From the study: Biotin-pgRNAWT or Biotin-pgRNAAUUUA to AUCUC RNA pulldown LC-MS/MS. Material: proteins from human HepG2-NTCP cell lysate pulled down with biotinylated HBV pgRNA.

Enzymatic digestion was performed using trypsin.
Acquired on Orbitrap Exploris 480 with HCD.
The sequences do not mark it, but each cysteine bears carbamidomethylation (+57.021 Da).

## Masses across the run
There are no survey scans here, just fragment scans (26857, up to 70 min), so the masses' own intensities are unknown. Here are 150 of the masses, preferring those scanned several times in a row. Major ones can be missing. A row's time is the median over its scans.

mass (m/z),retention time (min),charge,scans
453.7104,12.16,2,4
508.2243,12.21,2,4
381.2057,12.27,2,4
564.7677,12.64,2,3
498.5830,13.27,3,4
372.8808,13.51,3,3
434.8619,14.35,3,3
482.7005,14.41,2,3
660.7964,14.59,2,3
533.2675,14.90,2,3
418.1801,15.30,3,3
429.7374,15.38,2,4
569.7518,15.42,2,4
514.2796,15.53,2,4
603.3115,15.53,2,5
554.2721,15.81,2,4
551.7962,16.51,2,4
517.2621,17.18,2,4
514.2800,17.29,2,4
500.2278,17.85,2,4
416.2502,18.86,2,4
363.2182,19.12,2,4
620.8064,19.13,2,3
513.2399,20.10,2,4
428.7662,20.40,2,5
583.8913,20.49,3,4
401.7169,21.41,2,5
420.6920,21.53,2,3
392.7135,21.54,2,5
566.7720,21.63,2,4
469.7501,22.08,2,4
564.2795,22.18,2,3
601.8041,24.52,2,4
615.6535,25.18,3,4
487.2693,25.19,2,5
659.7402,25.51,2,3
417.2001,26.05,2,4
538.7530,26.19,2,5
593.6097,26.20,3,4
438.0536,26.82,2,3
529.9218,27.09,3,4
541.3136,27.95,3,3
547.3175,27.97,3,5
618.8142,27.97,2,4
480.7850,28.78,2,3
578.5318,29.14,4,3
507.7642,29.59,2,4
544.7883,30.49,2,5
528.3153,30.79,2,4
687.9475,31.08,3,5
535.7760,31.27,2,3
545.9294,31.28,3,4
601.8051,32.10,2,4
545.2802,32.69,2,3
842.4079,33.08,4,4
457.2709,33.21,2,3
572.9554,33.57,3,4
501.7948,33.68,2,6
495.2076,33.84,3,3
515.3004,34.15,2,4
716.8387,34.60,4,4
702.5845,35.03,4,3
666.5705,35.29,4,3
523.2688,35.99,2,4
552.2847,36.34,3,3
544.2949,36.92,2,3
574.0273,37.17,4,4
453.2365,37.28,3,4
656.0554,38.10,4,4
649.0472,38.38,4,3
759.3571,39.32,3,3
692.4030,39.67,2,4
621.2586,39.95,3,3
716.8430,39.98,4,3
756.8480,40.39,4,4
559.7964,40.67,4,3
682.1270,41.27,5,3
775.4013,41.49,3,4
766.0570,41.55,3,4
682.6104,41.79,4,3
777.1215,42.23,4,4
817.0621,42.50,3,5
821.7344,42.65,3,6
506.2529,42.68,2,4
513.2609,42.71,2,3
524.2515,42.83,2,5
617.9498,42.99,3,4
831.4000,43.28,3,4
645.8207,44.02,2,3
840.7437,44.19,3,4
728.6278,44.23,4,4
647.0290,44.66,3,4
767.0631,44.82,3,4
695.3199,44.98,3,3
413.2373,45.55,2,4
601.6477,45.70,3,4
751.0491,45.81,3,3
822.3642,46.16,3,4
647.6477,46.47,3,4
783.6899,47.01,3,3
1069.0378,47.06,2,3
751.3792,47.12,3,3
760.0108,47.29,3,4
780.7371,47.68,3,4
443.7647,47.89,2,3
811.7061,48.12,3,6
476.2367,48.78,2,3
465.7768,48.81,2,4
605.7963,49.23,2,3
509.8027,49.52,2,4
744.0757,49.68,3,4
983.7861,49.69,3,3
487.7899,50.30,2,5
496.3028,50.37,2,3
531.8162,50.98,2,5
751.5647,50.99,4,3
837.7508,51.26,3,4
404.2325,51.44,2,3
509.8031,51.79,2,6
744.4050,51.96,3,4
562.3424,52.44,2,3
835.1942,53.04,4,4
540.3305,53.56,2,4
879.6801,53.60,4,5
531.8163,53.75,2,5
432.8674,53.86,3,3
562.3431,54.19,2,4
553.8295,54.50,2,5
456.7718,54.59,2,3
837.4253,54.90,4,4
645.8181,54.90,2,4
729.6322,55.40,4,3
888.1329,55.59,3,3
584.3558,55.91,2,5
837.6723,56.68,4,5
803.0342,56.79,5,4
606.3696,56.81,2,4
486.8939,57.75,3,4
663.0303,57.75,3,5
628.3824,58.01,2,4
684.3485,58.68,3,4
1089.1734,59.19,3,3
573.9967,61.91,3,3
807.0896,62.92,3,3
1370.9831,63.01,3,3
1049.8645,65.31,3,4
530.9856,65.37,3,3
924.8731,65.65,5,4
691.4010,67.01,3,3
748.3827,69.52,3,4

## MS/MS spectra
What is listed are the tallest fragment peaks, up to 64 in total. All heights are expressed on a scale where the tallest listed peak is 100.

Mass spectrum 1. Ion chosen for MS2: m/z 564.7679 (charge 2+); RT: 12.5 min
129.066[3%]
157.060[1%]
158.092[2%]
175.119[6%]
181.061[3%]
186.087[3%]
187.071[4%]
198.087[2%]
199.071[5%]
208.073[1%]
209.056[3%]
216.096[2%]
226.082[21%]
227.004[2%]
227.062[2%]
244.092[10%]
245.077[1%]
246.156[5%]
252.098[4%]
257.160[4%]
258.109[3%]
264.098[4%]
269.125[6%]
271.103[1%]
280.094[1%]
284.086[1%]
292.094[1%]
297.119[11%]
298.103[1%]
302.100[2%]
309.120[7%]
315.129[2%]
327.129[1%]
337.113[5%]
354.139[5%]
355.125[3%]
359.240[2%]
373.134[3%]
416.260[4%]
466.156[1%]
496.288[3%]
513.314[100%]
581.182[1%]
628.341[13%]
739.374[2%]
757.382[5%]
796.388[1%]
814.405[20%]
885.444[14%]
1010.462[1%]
Fragment matches:
mz,ion
129.066,internal AG
158.092,y1-NH3
175.119,y1
186.087,internal NA
187.071,internal GE
216.096,a2
226.082,b2-H2O
244.092,b2
245.077,internal ED
246.156,y2
257.160,y5++
258.109,internal AGE
284.086,internal GED-H2O
297.119,b3-H2O
298.103,b3-NH3
302.100,internal GED
315.129,b3
354.139,b4-H2O
355.125,b4-NH3
359.240,y3
373.134,internal AGED
416.260,y4
496.288,y5-NH3
513.314,y5
628.341,y6
739.374,y7-H2O
757.382,y7
796.388,y8-H2O
814.405,y8
885.444,y9
Potential peptides:
  ENAGEDPGLAR (99%)
Source protein: Dermcidin (DCD, P81605), a common contaminant

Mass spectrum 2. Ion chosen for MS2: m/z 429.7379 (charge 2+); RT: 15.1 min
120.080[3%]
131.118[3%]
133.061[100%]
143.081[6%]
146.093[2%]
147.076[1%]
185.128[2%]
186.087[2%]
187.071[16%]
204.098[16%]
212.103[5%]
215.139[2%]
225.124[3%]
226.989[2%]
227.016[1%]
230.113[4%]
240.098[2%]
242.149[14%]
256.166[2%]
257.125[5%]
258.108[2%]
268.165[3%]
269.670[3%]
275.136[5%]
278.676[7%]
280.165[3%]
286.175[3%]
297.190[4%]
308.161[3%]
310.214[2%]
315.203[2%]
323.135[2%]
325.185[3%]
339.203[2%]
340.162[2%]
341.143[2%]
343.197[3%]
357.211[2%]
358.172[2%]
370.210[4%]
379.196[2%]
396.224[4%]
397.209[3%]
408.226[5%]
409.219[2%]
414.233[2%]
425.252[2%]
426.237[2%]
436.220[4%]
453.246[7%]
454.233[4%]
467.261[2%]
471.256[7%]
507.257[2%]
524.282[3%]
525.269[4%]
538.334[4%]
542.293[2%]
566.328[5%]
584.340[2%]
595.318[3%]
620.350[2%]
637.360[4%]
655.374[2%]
Fragment matches:
mz,ion
133.061,y1
143.081,internal AA
185.128,internal IA
186.087,y2-H2O
187.071,y2-NH3
204.098,y2
212.103,internal QT-H2O
215.139,internal TI
225.124,b2-NH3
230.113,internal QT
242.149,b2
256.166,internal IAA
257.125,y3-H2O
258.108,y3-NH3
268.165,internal TIA-H2O
275.136,y3
286.175,internal TIA
325.185,internal QTI-H2O
340.162,internal QQT-H2O
343.197,internal QTI
357.211,internal TIAA
358.172,internal QQT
370.210,b3
414.233,internal QTIA
453.246,b4-H2O
454.233,b4-NH3
471.256,b4
566.328,b5-H2O
584.340,b5
637.360,b6-H2O
655.374,b6
Potential peptides:
  IQQTIAAN (99%)
Source protein: Trypsin (P00761, Sus scrofa), a common contaminant

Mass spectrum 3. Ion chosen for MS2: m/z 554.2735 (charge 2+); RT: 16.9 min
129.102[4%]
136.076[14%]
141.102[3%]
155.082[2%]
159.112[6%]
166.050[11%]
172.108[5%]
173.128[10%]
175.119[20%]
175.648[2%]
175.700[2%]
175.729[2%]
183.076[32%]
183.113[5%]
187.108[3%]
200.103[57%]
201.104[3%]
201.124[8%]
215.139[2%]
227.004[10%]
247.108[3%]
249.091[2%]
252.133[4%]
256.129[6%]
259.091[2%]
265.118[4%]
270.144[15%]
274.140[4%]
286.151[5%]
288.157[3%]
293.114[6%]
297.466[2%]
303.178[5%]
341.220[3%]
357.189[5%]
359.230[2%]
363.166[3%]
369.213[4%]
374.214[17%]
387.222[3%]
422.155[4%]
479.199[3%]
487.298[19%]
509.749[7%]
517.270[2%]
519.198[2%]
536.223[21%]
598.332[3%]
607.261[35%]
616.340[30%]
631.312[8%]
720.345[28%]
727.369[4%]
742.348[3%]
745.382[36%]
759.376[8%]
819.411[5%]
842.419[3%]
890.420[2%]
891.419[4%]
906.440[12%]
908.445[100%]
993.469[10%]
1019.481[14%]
Fragment matches:
mz,ion
136.076,imm Y
172.108,a2
175.119,y1
183.076,b2-NH3
200.103,b2
201.104,b2 M+1
259.091,internal EE
265.118,internal YE-CO
286.151,y2-NH3
293.114,internal YE
303.178,y2
357.189,y3-NH3
363.166,b3
374.214,y3
422.155,internal YEE
487.298,y4
509.749,y8-H2O++
598.332,y5-H2O
616.340,y5
727.369,y6-H2O
745.382,y6
891.419,y7-NH3
908.445,y7
1019.481,y8-NH3
Potential peptides:
  AQYEEIAQR (99%)
Source protein: Keratin, type II cytoskeletal 2 epidermal (KRT2, P35908) (or a close relative), a common contaminant
Likely co-fragmented peptide: ISSVLAGGSCR/2 at m/z 553.78, with b2 201.124, b3 288.157, b4 387.222, y4 479.199, y5 536.223, y6 607.261, y7 720.345, y8 819.411, y9 906.440

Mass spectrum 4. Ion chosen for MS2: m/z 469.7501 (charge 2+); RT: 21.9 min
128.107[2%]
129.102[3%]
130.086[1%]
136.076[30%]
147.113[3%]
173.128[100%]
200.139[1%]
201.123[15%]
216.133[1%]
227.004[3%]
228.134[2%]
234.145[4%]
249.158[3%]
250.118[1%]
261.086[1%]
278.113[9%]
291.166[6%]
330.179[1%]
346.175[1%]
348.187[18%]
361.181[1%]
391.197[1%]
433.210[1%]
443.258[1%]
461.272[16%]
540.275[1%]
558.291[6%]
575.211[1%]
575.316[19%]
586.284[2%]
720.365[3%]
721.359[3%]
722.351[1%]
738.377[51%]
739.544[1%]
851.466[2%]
Fragment matches:
mz,ion
129.102,y1-H2O
130.086,y1-NH3
136.076,imm Y
147.113,y1
173.128,a2
200.139,internal NL-CO
201.123,b2
216.133,y2-H2O
228.134,internal NL
234.145,y2
250.118,internal YN-CO
278.113,internal YN
291.166,y3
330.179,y4-H2O
346.175,b3-H2O
348.187,y4
361.181,y7-NH3++
391.197,internal LYN
443.258,y5-H2O
461.272,y5
558.291,y6-NH3
575.316,y6
720.365,y7-H2O
738.377,y7
851.466,y8
Potential peptides:
  SLYNLGGSK (99%)
Source protein: Keratin, type II cytoskeletal 5 (KRT5, P13647) (or a close relative), a common contaminant

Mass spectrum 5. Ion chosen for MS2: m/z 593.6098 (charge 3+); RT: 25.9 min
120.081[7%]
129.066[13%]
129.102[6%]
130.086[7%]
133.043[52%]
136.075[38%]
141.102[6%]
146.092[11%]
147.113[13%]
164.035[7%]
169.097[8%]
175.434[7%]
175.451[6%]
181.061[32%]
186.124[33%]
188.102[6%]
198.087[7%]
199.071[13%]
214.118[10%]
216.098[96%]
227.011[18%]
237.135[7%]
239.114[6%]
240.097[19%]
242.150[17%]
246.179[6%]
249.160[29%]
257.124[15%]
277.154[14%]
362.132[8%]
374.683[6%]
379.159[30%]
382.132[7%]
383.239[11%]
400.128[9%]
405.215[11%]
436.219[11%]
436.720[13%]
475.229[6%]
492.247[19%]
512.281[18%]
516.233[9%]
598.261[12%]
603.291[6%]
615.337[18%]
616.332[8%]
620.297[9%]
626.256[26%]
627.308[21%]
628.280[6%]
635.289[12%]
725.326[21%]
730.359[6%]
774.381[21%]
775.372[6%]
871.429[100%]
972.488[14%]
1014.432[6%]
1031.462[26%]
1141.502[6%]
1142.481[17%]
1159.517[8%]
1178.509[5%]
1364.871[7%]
Fragment matches:
mz,ion
120.081,imm F
129.102,y1-H2O
130.086,y1-NH3
133.043,imm C(cam)
136.075,imm Y
147.113,y1
188.102,a2
198.087,b2-H2O
199.071,b2-NH3
216.098,b2
237.135,internal HV
242.150,internal LQ
246.179,y2
249.160,internal YL-CO
257.124,internal QQ
277.154,internal YL
362.132,b3-NH3
379.159,b3
382.132,internal DEH
383.239,y3
405.215,internal QYL
436.219,y7++
492.247,b4
512.281,y4
516.233,y8++
620.297,b5
626.256,internal PFDEH
627.308,y5
635.289,y10-H2O++
725.326,internal PFDEHV
774.381,y6
871.429,y7
1014.432,y8-NH3
1031.462,y8
1141.502,y9-H2O
1142.481,y9-NH3
1159.517,y9
Potential peptides:
  SQYLQQCPFDEHVK (99%)
Source protein: Albumin (ALB, P02769, Bos taurus), a common contaminant

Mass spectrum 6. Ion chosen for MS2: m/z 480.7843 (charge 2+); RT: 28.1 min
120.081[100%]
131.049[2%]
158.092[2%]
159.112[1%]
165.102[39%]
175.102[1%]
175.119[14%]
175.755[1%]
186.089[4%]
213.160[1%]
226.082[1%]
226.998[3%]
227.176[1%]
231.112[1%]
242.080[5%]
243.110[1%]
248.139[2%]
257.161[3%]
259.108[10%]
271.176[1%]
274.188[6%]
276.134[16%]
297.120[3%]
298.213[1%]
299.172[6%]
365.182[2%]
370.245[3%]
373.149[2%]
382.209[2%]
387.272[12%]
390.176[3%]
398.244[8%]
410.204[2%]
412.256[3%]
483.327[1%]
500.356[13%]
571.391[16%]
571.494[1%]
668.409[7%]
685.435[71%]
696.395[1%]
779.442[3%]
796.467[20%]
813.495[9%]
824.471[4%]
Fragment matches:
mz,ion
120.081,imm F
158.092,y1-NH3
175.119,y1
186.089,internal NA
213.160,internal LV
227.176,internal LL
243.110,internal QN
248.139,a2
257.161,y2-NH3
259.108,b2-NH3
274.188,y2
276.134,b2
298.213,internal ALL
299.172,internal NAL
370.245,y3-NH3
373.149,b3-NH3
387.272,y3
390.176,b3
412.256,internal NALL
483.327,y4-NH3
500.356,y4
571.391,y5
668.409,y6-NH3
685.435,y6
796.467,y7-NH3
813.495,y7
Potential peptides:
  FQNALLVR (50%)
  FQNALIVR (50%)
Source protein: Albumin (ALB, P02768)

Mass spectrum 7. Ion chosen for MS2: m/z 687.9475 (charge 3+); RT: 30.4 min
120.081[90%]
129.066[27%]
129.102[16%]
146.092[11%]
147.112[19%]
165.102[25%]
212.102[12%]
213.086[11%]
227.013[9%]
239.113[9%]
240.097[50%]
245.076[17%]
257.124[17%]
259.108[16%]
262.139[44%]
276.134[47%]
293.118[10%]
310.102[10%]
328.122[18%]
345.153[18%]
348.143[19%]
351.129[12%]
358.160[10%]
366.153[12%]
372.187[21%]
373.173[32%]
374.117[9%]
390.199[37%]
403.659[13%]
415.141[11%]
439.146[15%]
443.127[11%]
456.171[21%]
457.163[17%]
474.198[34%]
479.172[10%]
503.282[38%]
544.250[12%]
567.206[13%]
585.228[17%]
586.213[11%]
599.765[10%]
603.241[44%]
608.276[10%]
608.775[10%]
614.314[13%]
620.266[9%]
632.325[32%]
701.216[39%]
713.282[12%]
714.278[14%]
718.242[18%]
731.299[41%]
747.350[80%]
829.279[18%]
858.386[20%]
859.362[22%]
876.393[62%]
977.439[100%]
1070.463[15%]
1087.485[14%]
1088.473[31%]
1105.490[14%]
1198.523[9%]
Fragment matches:
mz,ion
120.081,imm F
129.102,y1-H2O
147.112,y1
245.076,internal ED
257.124,internal QQ
259.108,b2-NH3
262.139,y2
276.134,b2
345.153,b3-H3PO4
358.160,internal DEL
372.187,y3-H2O
373.173,y3-NH3
374.117,internal EDE
390.199,y3
415.141,a3
443.127,b3
474.198,b4-H3PO4
503.282,y4
544.250,y9-H2O++
603.241,b5-H3PO4
608.276,y10-H2O++
608.775,y10-NH3++
614.314,y5-H2O
632.325,y5
701.216,b5
731.299,b6-H3PO4
747.350,y6
829.279,b6
858.386,y7-H2O
859.362,b7-H3PO4
876.393,y7
977.439,y8
1087.485,y9-H2O
1105.490,y9
Potential peptides:
  FQS(ph)EEQQQTEDELQDK (98%)
Source protein: Beta-casein (CSN2, P02666, Bos taurus), a common contaminant

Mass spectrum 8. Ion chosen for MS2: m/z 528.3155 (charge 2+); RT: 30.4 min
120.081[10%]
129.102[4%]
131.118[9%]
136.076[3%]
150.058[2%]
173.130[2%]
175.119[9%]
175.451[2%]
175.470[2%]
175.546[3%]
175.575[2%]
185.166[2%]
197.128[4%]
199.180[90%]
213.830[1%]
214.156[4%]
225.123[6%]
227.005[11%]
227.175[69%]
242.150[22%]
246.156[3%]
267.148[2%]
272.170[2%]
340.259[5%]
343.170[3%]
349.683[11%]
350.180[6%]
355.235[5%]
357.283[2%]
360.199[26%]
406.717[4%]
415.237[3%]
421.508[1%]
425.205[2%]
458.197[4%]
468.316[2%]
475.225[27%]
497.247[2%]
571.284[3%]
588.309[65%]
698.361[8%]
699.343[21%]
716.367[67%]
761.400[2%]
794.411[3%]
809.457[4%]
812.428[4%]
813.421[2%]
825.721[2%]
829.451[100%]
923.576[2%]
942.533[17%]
Fragment matches:
mz,ion
175.119,y1
199.180,a2
214.156,internal LQ-CO
227.175,b2
242.150,internal LQ
246.156,y2
340.259,b3
343.170,y3-NH3
349.683,y6-H2O++
355.235,internal LLQ
360.199,y3
406.717,y7-NH3++
458.197,y4-NH3
468.316,b4
475.225,y4
571.284,y5-NH3
588.309,y5
698.361,y6-H2O
699.343,y6-NH3
716.367,y6
812.428,y7-NH3
829.451,y7
942.533,y8
Potential peptides:
  LLLQIDNAR (50%)
  ILLQIDNAR (50%)
Source protein: Keratin, type I cytoskeletal 10 (KRT10, P13645) (or a close relative), a common contaminant

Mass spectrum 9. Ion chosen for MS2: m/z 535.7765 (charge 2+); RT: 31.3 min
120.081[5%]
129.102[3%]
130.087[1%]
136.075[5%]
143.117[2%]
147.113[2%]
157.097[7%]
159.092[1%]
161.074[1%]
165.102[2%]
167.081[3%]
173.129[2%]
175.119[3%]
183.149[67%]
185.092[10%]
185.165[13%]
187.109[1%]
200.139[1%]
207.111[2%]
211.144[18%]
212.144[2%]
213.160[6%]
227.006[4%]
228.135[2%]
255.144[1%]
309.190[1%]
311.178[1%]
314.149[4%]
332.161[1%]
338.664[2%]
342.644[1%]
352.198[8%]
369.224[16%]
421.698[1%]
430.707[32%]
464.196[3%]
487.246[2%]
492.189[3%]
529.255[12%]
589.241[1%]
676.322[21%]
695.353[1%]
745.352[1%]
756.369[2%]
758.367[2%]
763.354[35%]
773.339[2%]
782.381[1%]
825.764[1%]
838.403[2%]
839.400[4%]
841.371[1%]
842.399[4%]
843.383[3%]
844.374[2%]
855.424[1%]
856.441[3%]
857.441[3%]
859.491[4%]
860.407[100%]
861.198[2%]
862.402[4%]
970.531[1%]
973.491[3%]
Fragment matches:
mz,ion
120.081,imm F
157.097,internal PS-CO
167.081,internal PS-H2O
175.119,y1
183.149,a2
185.092,internal PS
211.144,b2
255.144,y2-NH3
314.149,internal PSF-H2O
332.161,internal PSF
338.664,y5++
352.198,y3-NH3
369.224,y3
421.698,y7-H2O++
430.707,y7++
487.246,y8++
492.189,internal PSFC
529.255,y4
589.241,internal PSFCP
676.322,y5
763.354,y6
842.399,y7-H2O
843.383,y7-NH3
860.407,y7
973.491,y8
Potential peptides:
  PLPSFCPPR (99%)
Source protein: Keratinocyte proline-rich protein (KPRP, Q5T749) (or a close relative), a common contaminant

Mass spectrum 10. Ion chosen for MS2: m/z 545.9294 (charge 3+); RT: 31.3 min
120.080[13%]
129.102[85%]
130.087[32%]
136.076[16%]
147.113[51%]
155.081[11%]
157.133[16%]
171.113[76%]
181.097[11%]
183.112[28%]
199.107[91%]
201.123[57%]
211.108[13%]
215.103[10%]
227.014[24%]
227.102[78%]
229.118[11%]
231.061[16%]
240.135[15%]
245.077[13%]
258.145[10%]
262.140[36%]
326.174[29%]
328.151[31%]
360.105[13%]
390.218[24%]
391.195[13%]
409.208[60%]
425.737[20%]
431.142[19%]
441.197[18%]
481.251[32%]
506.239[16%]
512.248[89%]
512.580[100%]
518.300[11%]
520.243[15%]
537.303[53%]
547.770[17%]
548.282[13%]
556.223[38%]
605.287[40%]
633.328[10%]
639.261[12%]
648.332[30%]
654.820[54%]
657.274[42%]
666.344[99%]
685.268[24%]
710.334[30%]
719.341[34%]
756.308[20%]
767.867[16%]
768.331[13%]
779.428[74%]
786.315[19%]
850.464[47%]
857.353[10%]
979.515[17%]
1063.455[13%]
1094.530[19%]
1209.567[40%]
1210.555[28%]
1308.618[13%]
Fragment matches:
mz,ion
120.080,imm F
129.102,y1-H2O
130.087,y1-NH3
147.113,y1
171.113,a2
181.097,b2-H2O
199.107,b2
201.123,internal EV-CO
211.108,internal EV-H2O
215.103,internal VD
227.102,internal PE
229.118,internal EV
231.061,internal DD
240.135,internal EK-H2O
245.077,internal DE
258.145,internal EK
262.140,y2
328.151,b3
360.105,internal DDE
390.218,y6++
391.195,y3-H2O
409.208,y3
425.737,y7++
431.142,internal DDEA
441.197,internal PEVD
481.251,y8-H2O++
512.248,y13+++
512.580,y13+++ M+1
518.300,internal LEKF
520.243,internal EKFD
537.303,y4
547.770,y9++
556.223,internal PEVDD
605.287,y10++
639.261,b6-H2O
648.332,y5-H2O
654.820,y11++
657.274,b6
666.344,y5
685.268,internal PEVDDE
710.334,y12-H2O++
719.341,y12++
767.867,y13++
779.428,y6
786.315,b7
850.464,y7
857.353,b8
979.515,y8
1094.530,y9
1209.567,y10
1210.555,b11-NH3
Potential peptides:
  TPEVDDEALEKFDK (99%)
Source protein: Beta-lactoglobulin (LGB, P02754, Bos taurus), a common contaminant

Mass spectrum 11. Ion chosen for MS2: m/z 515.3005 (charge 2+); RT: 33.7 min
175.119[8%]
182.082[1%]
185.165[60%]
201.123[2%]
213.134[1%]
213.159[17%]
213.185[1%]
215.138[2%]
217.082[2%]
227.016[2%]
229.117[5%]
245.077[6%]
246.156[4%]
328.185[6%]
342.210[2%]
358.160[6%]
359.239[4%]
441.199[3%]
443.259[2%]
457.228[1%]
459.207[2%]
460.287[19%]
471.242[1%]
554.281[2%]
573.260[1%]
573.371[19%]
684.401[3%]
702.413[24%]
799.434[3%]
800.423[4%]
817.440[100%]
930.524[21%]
Fragment matches:
mz,ion
175.119,y1
185.165,a2
201.123,internal LD-CO
213.159,b2
215.138,internal LT
217.082,internal DE-CO
229.117,internal LD
245.077,internal DE
246.156,y2
328.185,b3
342.210,y3-NH3
358.160,internal LDE
359.239,y3
443.259,y4-NH3
457.228,b4
459.207,internal DELT
460.287,y4
471.242,internal LDEL
573.371,y5
684.401,y6-H2O
702.413,y6
799.434,y7-H2O
817.440,y7
930.524,y8
Potential peptides:
  VLDELTLAR (99%)
Source protein: Keratin, type I cytoskeletal 14 (KRT14, P02533) (or a close relative), a common contaminant

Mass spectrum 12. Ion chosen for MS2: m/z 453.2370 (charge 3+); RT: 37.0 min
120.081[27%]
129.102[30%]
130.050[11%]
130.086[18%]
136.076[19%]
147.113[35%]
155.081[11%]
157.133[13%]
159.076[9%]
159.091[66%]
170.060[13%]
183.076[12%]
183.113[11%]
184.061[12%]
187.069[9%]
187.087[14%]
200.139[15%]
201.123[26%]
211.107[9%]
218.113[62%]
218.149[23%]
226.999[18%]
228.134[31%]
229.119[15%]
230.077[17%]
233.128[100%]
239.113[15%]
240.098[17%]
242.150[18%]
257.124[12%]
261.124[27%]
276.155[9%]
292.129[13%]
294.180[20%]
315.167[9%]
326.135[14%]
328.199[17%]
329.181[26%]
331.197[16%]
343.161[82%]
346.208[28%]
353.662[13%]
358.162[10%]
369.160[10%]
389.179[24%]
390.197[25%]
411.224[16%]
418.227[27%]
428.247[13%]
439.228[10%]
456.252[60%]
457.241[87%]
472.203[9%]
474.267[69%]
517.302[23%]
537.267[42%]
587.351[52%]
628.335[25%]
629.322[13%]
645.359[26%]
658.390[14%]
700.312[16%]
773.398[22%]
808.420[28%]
Fragment matches:
mz,ion
129.102,y1-H2O
130.086,y1-NH3
147.113,y1
159.076,internal DA-CO
187.069,internal DA
200.139,a2
201.123,y2-NH3
211.107,b2-NH3
218.149,y2
228.134,b2
229.119,internal DL
230.077,internal ND
242.150,internal LQ
257.124,internal QQ
294.180,y5++
315.167,a3
326.135,b3-NH3
328.199,y3-H2O
329.181,y3-NH3
343.161,b3
346.208,y3
358.162,internal DLE
457.241,y4-NH3
472.203,internal NDLE
474.267,y4
587.351,y5
658.390,y6
700.312,b6
Potential peptides:
  LNDLEDALQQAK (99%)
Source protein: Keratin, type II cytoskeletal 1 (KRT1, P04264) (or a close relative), a common contaminant

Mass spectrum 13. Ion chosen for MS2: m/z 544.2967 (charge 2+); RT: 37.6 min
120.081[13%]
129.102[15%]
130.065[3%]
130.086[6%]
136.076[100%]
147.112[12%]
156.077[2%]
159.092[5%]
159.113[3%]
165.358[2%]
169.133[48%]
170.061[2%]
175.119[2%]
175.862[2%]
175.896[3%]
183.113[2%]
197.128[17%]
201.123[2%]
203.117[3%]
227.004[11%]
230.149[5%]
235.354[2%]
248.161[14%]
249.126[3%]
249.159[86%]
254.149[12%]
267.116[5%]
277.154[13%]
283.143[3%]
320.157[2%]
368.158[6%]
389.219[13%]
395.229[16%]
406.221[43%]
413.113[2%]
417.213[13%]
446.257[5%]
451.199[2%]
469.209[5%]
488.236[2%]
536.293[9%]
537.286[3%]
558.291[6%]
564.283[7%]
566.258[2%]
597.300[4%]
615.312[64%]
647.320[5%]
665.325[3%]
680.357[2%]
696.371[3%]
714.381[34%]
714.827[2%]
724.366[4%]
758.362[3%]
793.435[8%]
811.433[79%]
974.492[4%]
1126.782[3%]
Fragment matches:
mz,ion
120.081,imm F
129.102,y1-H2O
130.086,y1-NH3
136.076,imm Y
147.112,y1
169.133,internal PV-CO
197.128,internal PV
230.149,y2-H2O
248.161,y2
249.159,a2
254.149,internal PVG
277.154,b2
320.157,internal VGY
368.158,internal GYF
395.229,y3
406.221,y7++
417.213,internal YPVG
469.209,internal GYFT
558.291,y4
564.283,internal PVGYF
597.300,y5-H2O
615.312,y5
665.325,internal PVGYFT
696.371,y6-H2O
714.381,y6
811.433,y7
974.492,y8
Potential peptides:
  IYPVGYFTK (99%)
Source protein: Corneodesmosin (CDSN, Q15517), a common contaminant

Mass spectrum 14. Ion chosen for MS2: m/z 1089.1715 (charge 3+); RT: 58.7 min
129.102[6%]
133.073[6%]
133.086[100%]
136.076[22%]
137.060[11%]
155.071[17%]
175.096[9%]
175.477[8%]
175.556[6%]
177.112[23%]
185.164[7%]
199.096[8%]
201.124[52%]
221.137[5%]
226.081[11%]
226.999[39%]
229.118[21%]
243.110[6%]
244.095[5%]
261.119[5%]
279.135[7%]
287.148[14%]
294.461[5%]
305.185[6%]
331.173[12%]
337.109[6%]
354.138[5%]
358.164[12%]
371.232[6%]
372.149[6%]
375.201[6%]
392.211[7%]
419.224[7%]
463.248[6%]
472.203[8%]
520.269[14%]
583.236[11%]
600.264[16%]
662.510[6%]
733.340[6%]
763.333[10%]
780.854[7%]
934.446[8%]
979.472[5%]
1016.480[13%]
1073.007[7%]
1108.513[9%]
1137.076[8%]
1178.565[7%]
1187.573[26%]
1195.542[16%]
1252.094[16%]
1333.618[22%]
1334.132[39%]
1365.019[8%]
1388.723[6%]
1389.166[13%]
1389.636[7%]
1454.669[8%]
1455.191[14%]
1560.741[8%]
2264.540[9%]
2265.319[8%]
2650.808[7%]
Fragment matches:
mz,ion
129.102,y1-H2O
136.076,imm Y
201.124,a2
226.081,internal EN-H2O
229.118,b2
243.110,internal NQ
244.095,internal EN
305.185,y3
354.138,internal ENQ-H2O
358.164,b3
372.149,internal ENQ
392.211,y4
472.203,b4
520.269,y5
583.236,b5-NH3
600.264,b5
763.333,b6
780.854,y15++
934.446,y9
1016.480,y19++
1073.007,y20++
1108.513,y11
1178.565,y22-H2O++
1187.573,y22++
1195.542,y12
1252.094,y23++
1333.618,y24++
1389.166,y25-NH3++
1454.669,y26++
1560.741,y15
Potential peptides:
  DIENQYETQITQIEHEVSSSGQ(deam)EVQSSAK (90%)
Source protein: Keratin, type I cytoskeletal 9 (KRT9, P35527) (or a close relative), a common contaminant

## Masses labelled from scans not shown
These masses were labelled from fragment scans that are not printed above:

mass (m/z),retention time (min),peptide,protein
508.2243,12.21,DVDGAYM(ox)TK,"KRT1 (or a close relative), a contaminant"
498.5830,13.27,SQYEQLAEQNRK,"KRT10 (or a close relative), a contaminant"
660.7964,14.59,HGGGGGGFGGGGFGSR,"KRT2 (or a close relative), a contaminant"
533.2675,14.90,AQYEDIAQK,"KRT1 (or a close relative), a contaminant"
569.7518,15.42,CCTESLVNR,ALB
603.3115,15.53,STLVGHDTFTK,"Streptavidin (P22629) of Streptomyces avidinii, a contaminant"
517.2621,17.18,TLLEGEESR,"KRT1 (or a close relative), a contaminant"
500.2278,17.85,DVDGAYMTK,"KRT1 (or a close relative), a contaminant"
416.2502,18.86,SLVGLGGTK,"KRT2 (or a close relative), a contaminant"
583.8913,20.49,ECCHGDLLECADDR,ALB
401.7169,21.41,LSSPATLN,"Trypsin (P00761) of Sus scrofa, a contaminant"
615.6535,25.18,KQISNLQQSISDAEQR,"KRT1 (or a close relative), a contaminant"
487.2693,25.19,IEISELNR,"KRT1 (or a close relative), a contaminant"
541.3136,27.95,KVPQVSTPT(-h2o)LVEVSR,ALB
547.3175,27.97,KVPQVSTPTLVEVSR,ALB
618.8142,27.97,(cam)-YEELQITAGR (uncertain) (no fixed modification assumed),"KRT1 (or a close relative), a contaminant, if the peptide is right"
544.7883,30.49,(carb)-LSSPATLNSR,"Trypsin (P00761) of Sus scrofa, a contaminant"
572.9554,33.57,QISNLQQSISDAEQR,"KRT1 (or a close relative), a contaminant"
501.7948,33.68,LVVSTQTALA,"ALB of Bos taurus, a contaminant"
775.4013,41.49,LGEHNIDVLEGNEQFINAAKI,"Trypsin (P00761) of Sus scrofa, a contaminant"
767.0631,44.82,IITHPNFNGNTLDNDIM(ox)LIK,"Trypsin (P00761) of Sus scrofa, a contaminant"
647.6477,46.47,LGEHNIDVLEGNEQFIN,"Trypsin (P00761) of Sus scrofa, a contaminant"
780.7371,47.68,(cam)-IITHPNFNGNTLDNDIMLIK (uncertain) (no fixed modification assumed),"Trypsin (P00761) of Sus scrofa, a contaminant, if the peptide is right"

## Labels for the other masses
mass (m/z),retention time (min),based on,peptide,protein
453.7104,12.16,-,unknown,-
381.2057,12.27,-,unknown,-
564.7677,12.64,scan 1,ENAGEDPGLAR,"DCD, a contaminant"
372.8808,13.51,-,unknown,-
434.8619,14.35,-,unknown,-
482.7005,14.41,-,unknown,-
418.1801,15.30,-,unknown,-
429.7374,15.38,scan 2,IQQTIAAN,"Trypsin (P00761) of Sus scrofa, a contaminant"
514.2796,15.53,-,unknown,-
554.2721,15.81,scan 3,AQYEEIAQR,"KRT2 (or a close relative), a contaminant"
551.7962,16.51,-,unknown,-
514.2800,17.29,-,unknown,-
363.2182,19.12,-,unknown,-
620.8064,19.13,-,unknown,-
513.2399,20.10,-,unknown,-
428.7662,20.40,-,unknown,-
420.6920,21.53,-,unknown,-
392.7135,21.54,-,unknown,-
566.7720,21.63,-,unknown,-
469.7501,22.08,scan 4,SLYNLGGSK,"KRT5 (or a close relative), a contaminant"
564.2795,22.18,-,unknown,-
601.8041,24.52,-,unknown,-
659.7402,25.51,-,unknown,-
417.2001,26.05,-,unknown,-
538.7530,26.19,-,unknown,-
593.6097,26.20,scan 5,SQYLQQCPFDEHVK,"ALB of Bos taurus, a contaminant"
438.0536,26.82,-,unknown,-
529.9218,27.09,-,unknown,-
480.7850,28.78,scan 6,FQNALLVR (I or L uncertain),ALB
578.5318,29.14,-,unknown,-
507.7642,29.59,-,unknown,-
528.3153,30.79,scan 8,LLLQIDNAR (I or L uncertain),"KRT10 (or a close relative), a contaminant"
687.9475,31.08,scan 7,FQS(ph)EEQQQTEDELQDK,"CSN2 of Bos taurus, a contaminant"
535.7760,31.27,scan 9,PLPSFCPPR,"KPRP (or a close relative), a contaminant"
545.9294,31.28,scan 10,TPEVDDEALEKFDK,"LGB of Bos taurus, a contaminant"
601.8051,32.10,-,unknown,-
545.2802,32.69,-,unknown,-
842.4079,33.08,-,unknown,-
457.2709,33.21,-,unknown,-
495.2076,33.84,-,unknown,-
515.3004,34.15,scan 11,VLDELTLAR,"KRT14 (or a close relative), a contaminant"
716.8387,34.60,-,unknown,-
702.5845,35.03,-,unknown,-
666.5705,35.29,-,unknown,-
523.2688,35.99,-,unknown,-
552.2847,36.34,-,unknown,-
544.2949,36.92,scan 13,IYPVGYFTK,"CDSN, a contaminant"
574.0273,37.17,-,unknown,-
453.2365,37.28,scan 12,LNDLEDALQQAK,"KRT1 (or a close relative), a contaminant"
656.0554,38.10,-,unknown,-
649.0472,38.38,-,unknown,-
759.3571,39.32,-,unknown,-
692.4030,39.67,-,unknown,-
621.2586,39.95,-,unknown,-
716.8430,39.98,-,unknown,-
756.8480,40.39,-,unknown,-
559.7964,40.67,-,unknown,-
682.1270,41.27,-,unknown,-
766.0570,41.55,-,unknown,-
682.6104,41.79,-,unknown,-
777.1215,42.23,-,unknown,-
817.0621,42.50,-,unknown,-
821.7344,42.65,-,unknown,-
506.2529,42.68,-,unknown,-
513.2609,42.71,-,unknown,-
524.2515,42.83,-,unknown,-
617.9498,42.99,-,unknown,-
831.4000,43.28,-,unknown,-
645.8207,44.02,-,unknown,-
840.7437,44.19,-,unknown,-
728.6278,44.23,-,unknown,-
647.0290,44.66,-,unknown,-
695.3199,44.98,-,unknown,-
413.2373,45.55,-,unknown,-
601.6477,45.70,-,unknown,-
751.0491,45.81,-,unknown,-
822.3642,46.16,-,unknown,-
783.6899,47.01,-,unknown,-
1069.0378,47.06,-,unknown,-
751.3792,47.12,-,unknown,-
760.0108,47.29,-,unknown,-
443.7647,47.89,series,"likely a PEG-type polymer or detergent, in a series with steps of C2H4O",-
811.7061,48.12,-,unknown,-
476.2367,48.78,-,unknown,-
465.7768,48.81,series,"likely a PEG-type polymer or detergent, in a series with steps of C2H4O",-
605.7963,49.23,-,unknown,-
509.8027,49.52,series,"likely a PEG-type polymer or detergent, in a series with steps of C2H4O",-
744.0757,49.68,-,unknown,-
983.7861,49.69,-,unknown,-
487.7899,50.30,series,"likely a PEG-type polymer or detergent, in a series with steps of C2H4O",-
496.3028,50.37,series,"likely a PEG-type polymer or detergent, in a series with steps of C2H4O",-
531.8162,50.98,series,"likely a PEG-type polymer or detergent, in a series with steps of C2H4O",-
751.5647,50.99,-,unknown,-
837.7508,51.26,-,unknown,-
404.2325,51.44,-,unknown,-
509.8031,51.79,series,"likely a PEG-type polymer or detergent, in a series with steps of C2H4O",-
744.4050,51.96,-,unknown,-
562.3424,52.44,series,"likely a PEG-type polymer or detergent, in a series with steps of C2H4O",-
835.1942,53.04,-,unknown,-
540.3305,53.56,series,"likely a PEG-type polymer or detergent, in a series with steps of C2H4O",-
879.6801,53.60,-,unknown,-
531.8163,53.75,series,"likely a PEG-type polymer or detergent, in a series with steps of C2H4O",-
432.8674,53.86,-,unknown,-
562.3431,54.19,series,"likely a PEG-type polymer or detergent, in a series with steps of C2H4O",-
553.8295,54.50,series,"likely a PEG-type polymer or detergent, in a series with steps of C2H4O",-
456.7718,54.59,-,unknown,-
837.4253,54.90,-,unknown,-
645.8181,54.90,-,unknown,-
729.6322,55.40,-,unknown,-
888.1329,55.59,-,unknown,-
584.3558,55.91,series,"likely a PEG-type polymer or detergent, in a series with steps of C2H4O",-
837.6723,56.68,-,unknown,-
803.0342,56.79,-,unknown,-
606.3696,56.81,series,"likely a PEG-type polymer or detergent, in a series with steps of C2H4O",-
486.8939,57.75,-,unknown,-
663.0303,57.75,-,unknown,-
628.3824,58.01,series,"likely a PEG-type polymer or detergent, in a series with steps of C2H4O",-
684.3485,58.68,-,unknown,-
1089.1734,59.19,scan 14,DIENQYETQITQIEHEVSSSGQ(deam)EVQSSAK,"KRT9 (or a close relative), a contaminant"
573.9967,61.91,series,"likely a PEG-type polymer or detergent, in a series with steps of C2H4O",-
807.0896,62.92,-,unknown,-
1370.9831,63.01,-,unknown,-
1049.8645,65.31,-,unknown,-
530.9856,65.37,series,"likely a PEG-type polymer or detergent, in a series with steps of C2H4O",-
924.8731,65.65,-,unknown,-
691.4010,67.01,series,"likely a PEG-type polymer or detergent, in a series with steps of C2H4O",-
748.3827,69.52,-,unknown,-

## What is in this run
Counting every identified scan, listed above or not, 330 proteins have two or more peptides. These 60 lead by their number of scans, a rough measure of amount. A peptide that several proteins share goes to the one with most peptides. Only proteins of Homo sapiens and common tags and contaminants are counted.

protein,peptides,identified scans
"Keratin, type II cytoskeletal 1 (KRT1, P04264), a common contaminant",158,431
"Keratin, type I cytoskeletal 10 (KRT10, P13645), a common contaminant",134,336
"Trypsin (P00761, Sus scrofa), a common contaminant",66,329
"Keratin, type II cytoskeletal 2 epidermal (KRT2, P35908), a common contaminant",108,223
"Albumin (ALB, P02768)",100,215
"Keratin, type I cytoskeletal 9 (KRT9, P35527), a common contaminant",100,212
"Albumin (ALB, P02769, Bos taurus), a common contaminant",71,145
"Desmoplakin (DSP, P15924)",111,129
"Keratin, type I cytoskeletal 14 (KRT14, P02533), a common contaminant",48,90
"Keratin, type II cytoskeletal 5 (KRT5, P13647), a common contaminant",50,86
"Alpha-S1-casein (CSN1S1, P02662, Bos taurus), a common contaminant",27,63
"Serotransferrin (TF, P02787)",44,50
"Methylcrotonoyl-CoA carboxylase beta chain, mitochondrial (MCCC2, Q9HCC0)",33,49
"Beta-lactoglobulin (LGB, P02754, Bos taurus), a common contaminant",31,47
"Acetyl-CoA carboxylase 1 (ACACA, Q13085)",41,42
"Desmoglein-1 (DSG1, Q02413), a common contaminant",29,41
"Alpha-1-antitrypsin (SERPINA1, P01009)",28,37
"Streptavidin (P22629, Streptomyces avidinii), a common contaminant",20,36
"Junction plakoglobin (JUP, P14923)",26,35
"Alpha-S2-casein (CSN1S2, P02663, Bos taurus), a common contaminant",17,32
"Keratin, type II cytoskeletal 6B (KRT6B, P04259), a common contaminant",22,31
"Kappa-casein (CSN3, P02668, Bos taurus), a common contaminant",22,31
"Hornerin (HRNR, Q86YZ3), a common contaminant",25,29
"Keratin, type I cytoskeletal 16 (KRT16, P08779), a common contaminant",19,29
"Keratinocyte proline-rich protein (KPRP, Q5T749), a common contaminant",22,28
"Filaggrin-2 (FLG2, Q5D862), a common contaminant",21,28
Immunoglobulin gamma-1 heavy chain (P0DOX5),17,28
"Apolipoprotein A-I (APOA1, P02647)",23,27
"Keratin, type II cytoskeletal 1b (KRT77, Q7Z794), a common contaminant",22,27
"Glyceraldehyde-3-phosphate dehydrogenase (GAPDH, P04406)",17,27
"Complement C3 (C3, P01024)",25,26
"Desmocollin-1 (DSC1, Q08554), a common contaminant",22,26
"Protein-glutamine gamma-glutamyltransferase E (TGM3, Q08188)",19,25
"Catalase (CAT, P04040)",17,21
"Zinc-alpha-2-glycoprotein (AZGP1, P25311)",17,21
"Annexin A2 (ANXA2, P07355)",17,21
"Arginase-1 (ARG1, P05089)",14,20
"Beta-casein (CSN2, P02666, Bos taurus), a common contaminant",8,20
"Endoplasmic reticulum chaperone BiP (HSPA5, P11021)",17,19
"Keratin, type II cytoskeletal 78 (KRT78, Q8N1N4), a common contaminant",15,19
"Plakophilin-1 (PKP1, Q13835)",14,19
"Hemoglobin subunit beta (HBB, P68871)",14,19
"Protein-glutamine gamma-glutamyltransferase K (TGM1, P22735)",17,18
"Caspase-14 (CASP14, P31944), a common contaminant",15,18
"Haptoglobin (HP, P00738)",16,17
"Peptidyl-prolyl cis-trans isomerase B (PPIB, P23284)",12,17
"Dermcidin (DCD, P81605), a common contaminant",9,17
"ATP-dependent RNA helicase DDX3X (DDX3X, O00571)",16,16
"Matrin-3 (MATR3, P43243)",16,16
"Calumenin (CALU, O43852)",14,16
"Alpha-2-HS-glycoprotein (AHSG, P12763, Bos taurus), a common contaminant",14,16
"Triosephosphate isomerase (TPI1, P60174)",13,16
"Alpha-lactalbumin (LALBA, P00711, Bos taurus), a common contaminant",8,16
"Heterogeneous nuclear ribonucleoprotein H (HNRNPH1, P31943)",13,15
"Alpha-2-macroglobulin (A2M, P01023)",13,15
"Apolipoprotein A-IV (APOA4, P06727)",14,14
"Pyruvate carboxylase, mitochondrial (PC, P11498)",14,14
"Alpha-enolase (ENO1, P06733)",14,14
"Propionyl-CoA carboxylase alpha chain, mitochondrial (PCCA, P05165)",14,14
"Keratin, type II cytoskeletal 80 (KRT80, Q6KB66), a common contaminant",14,14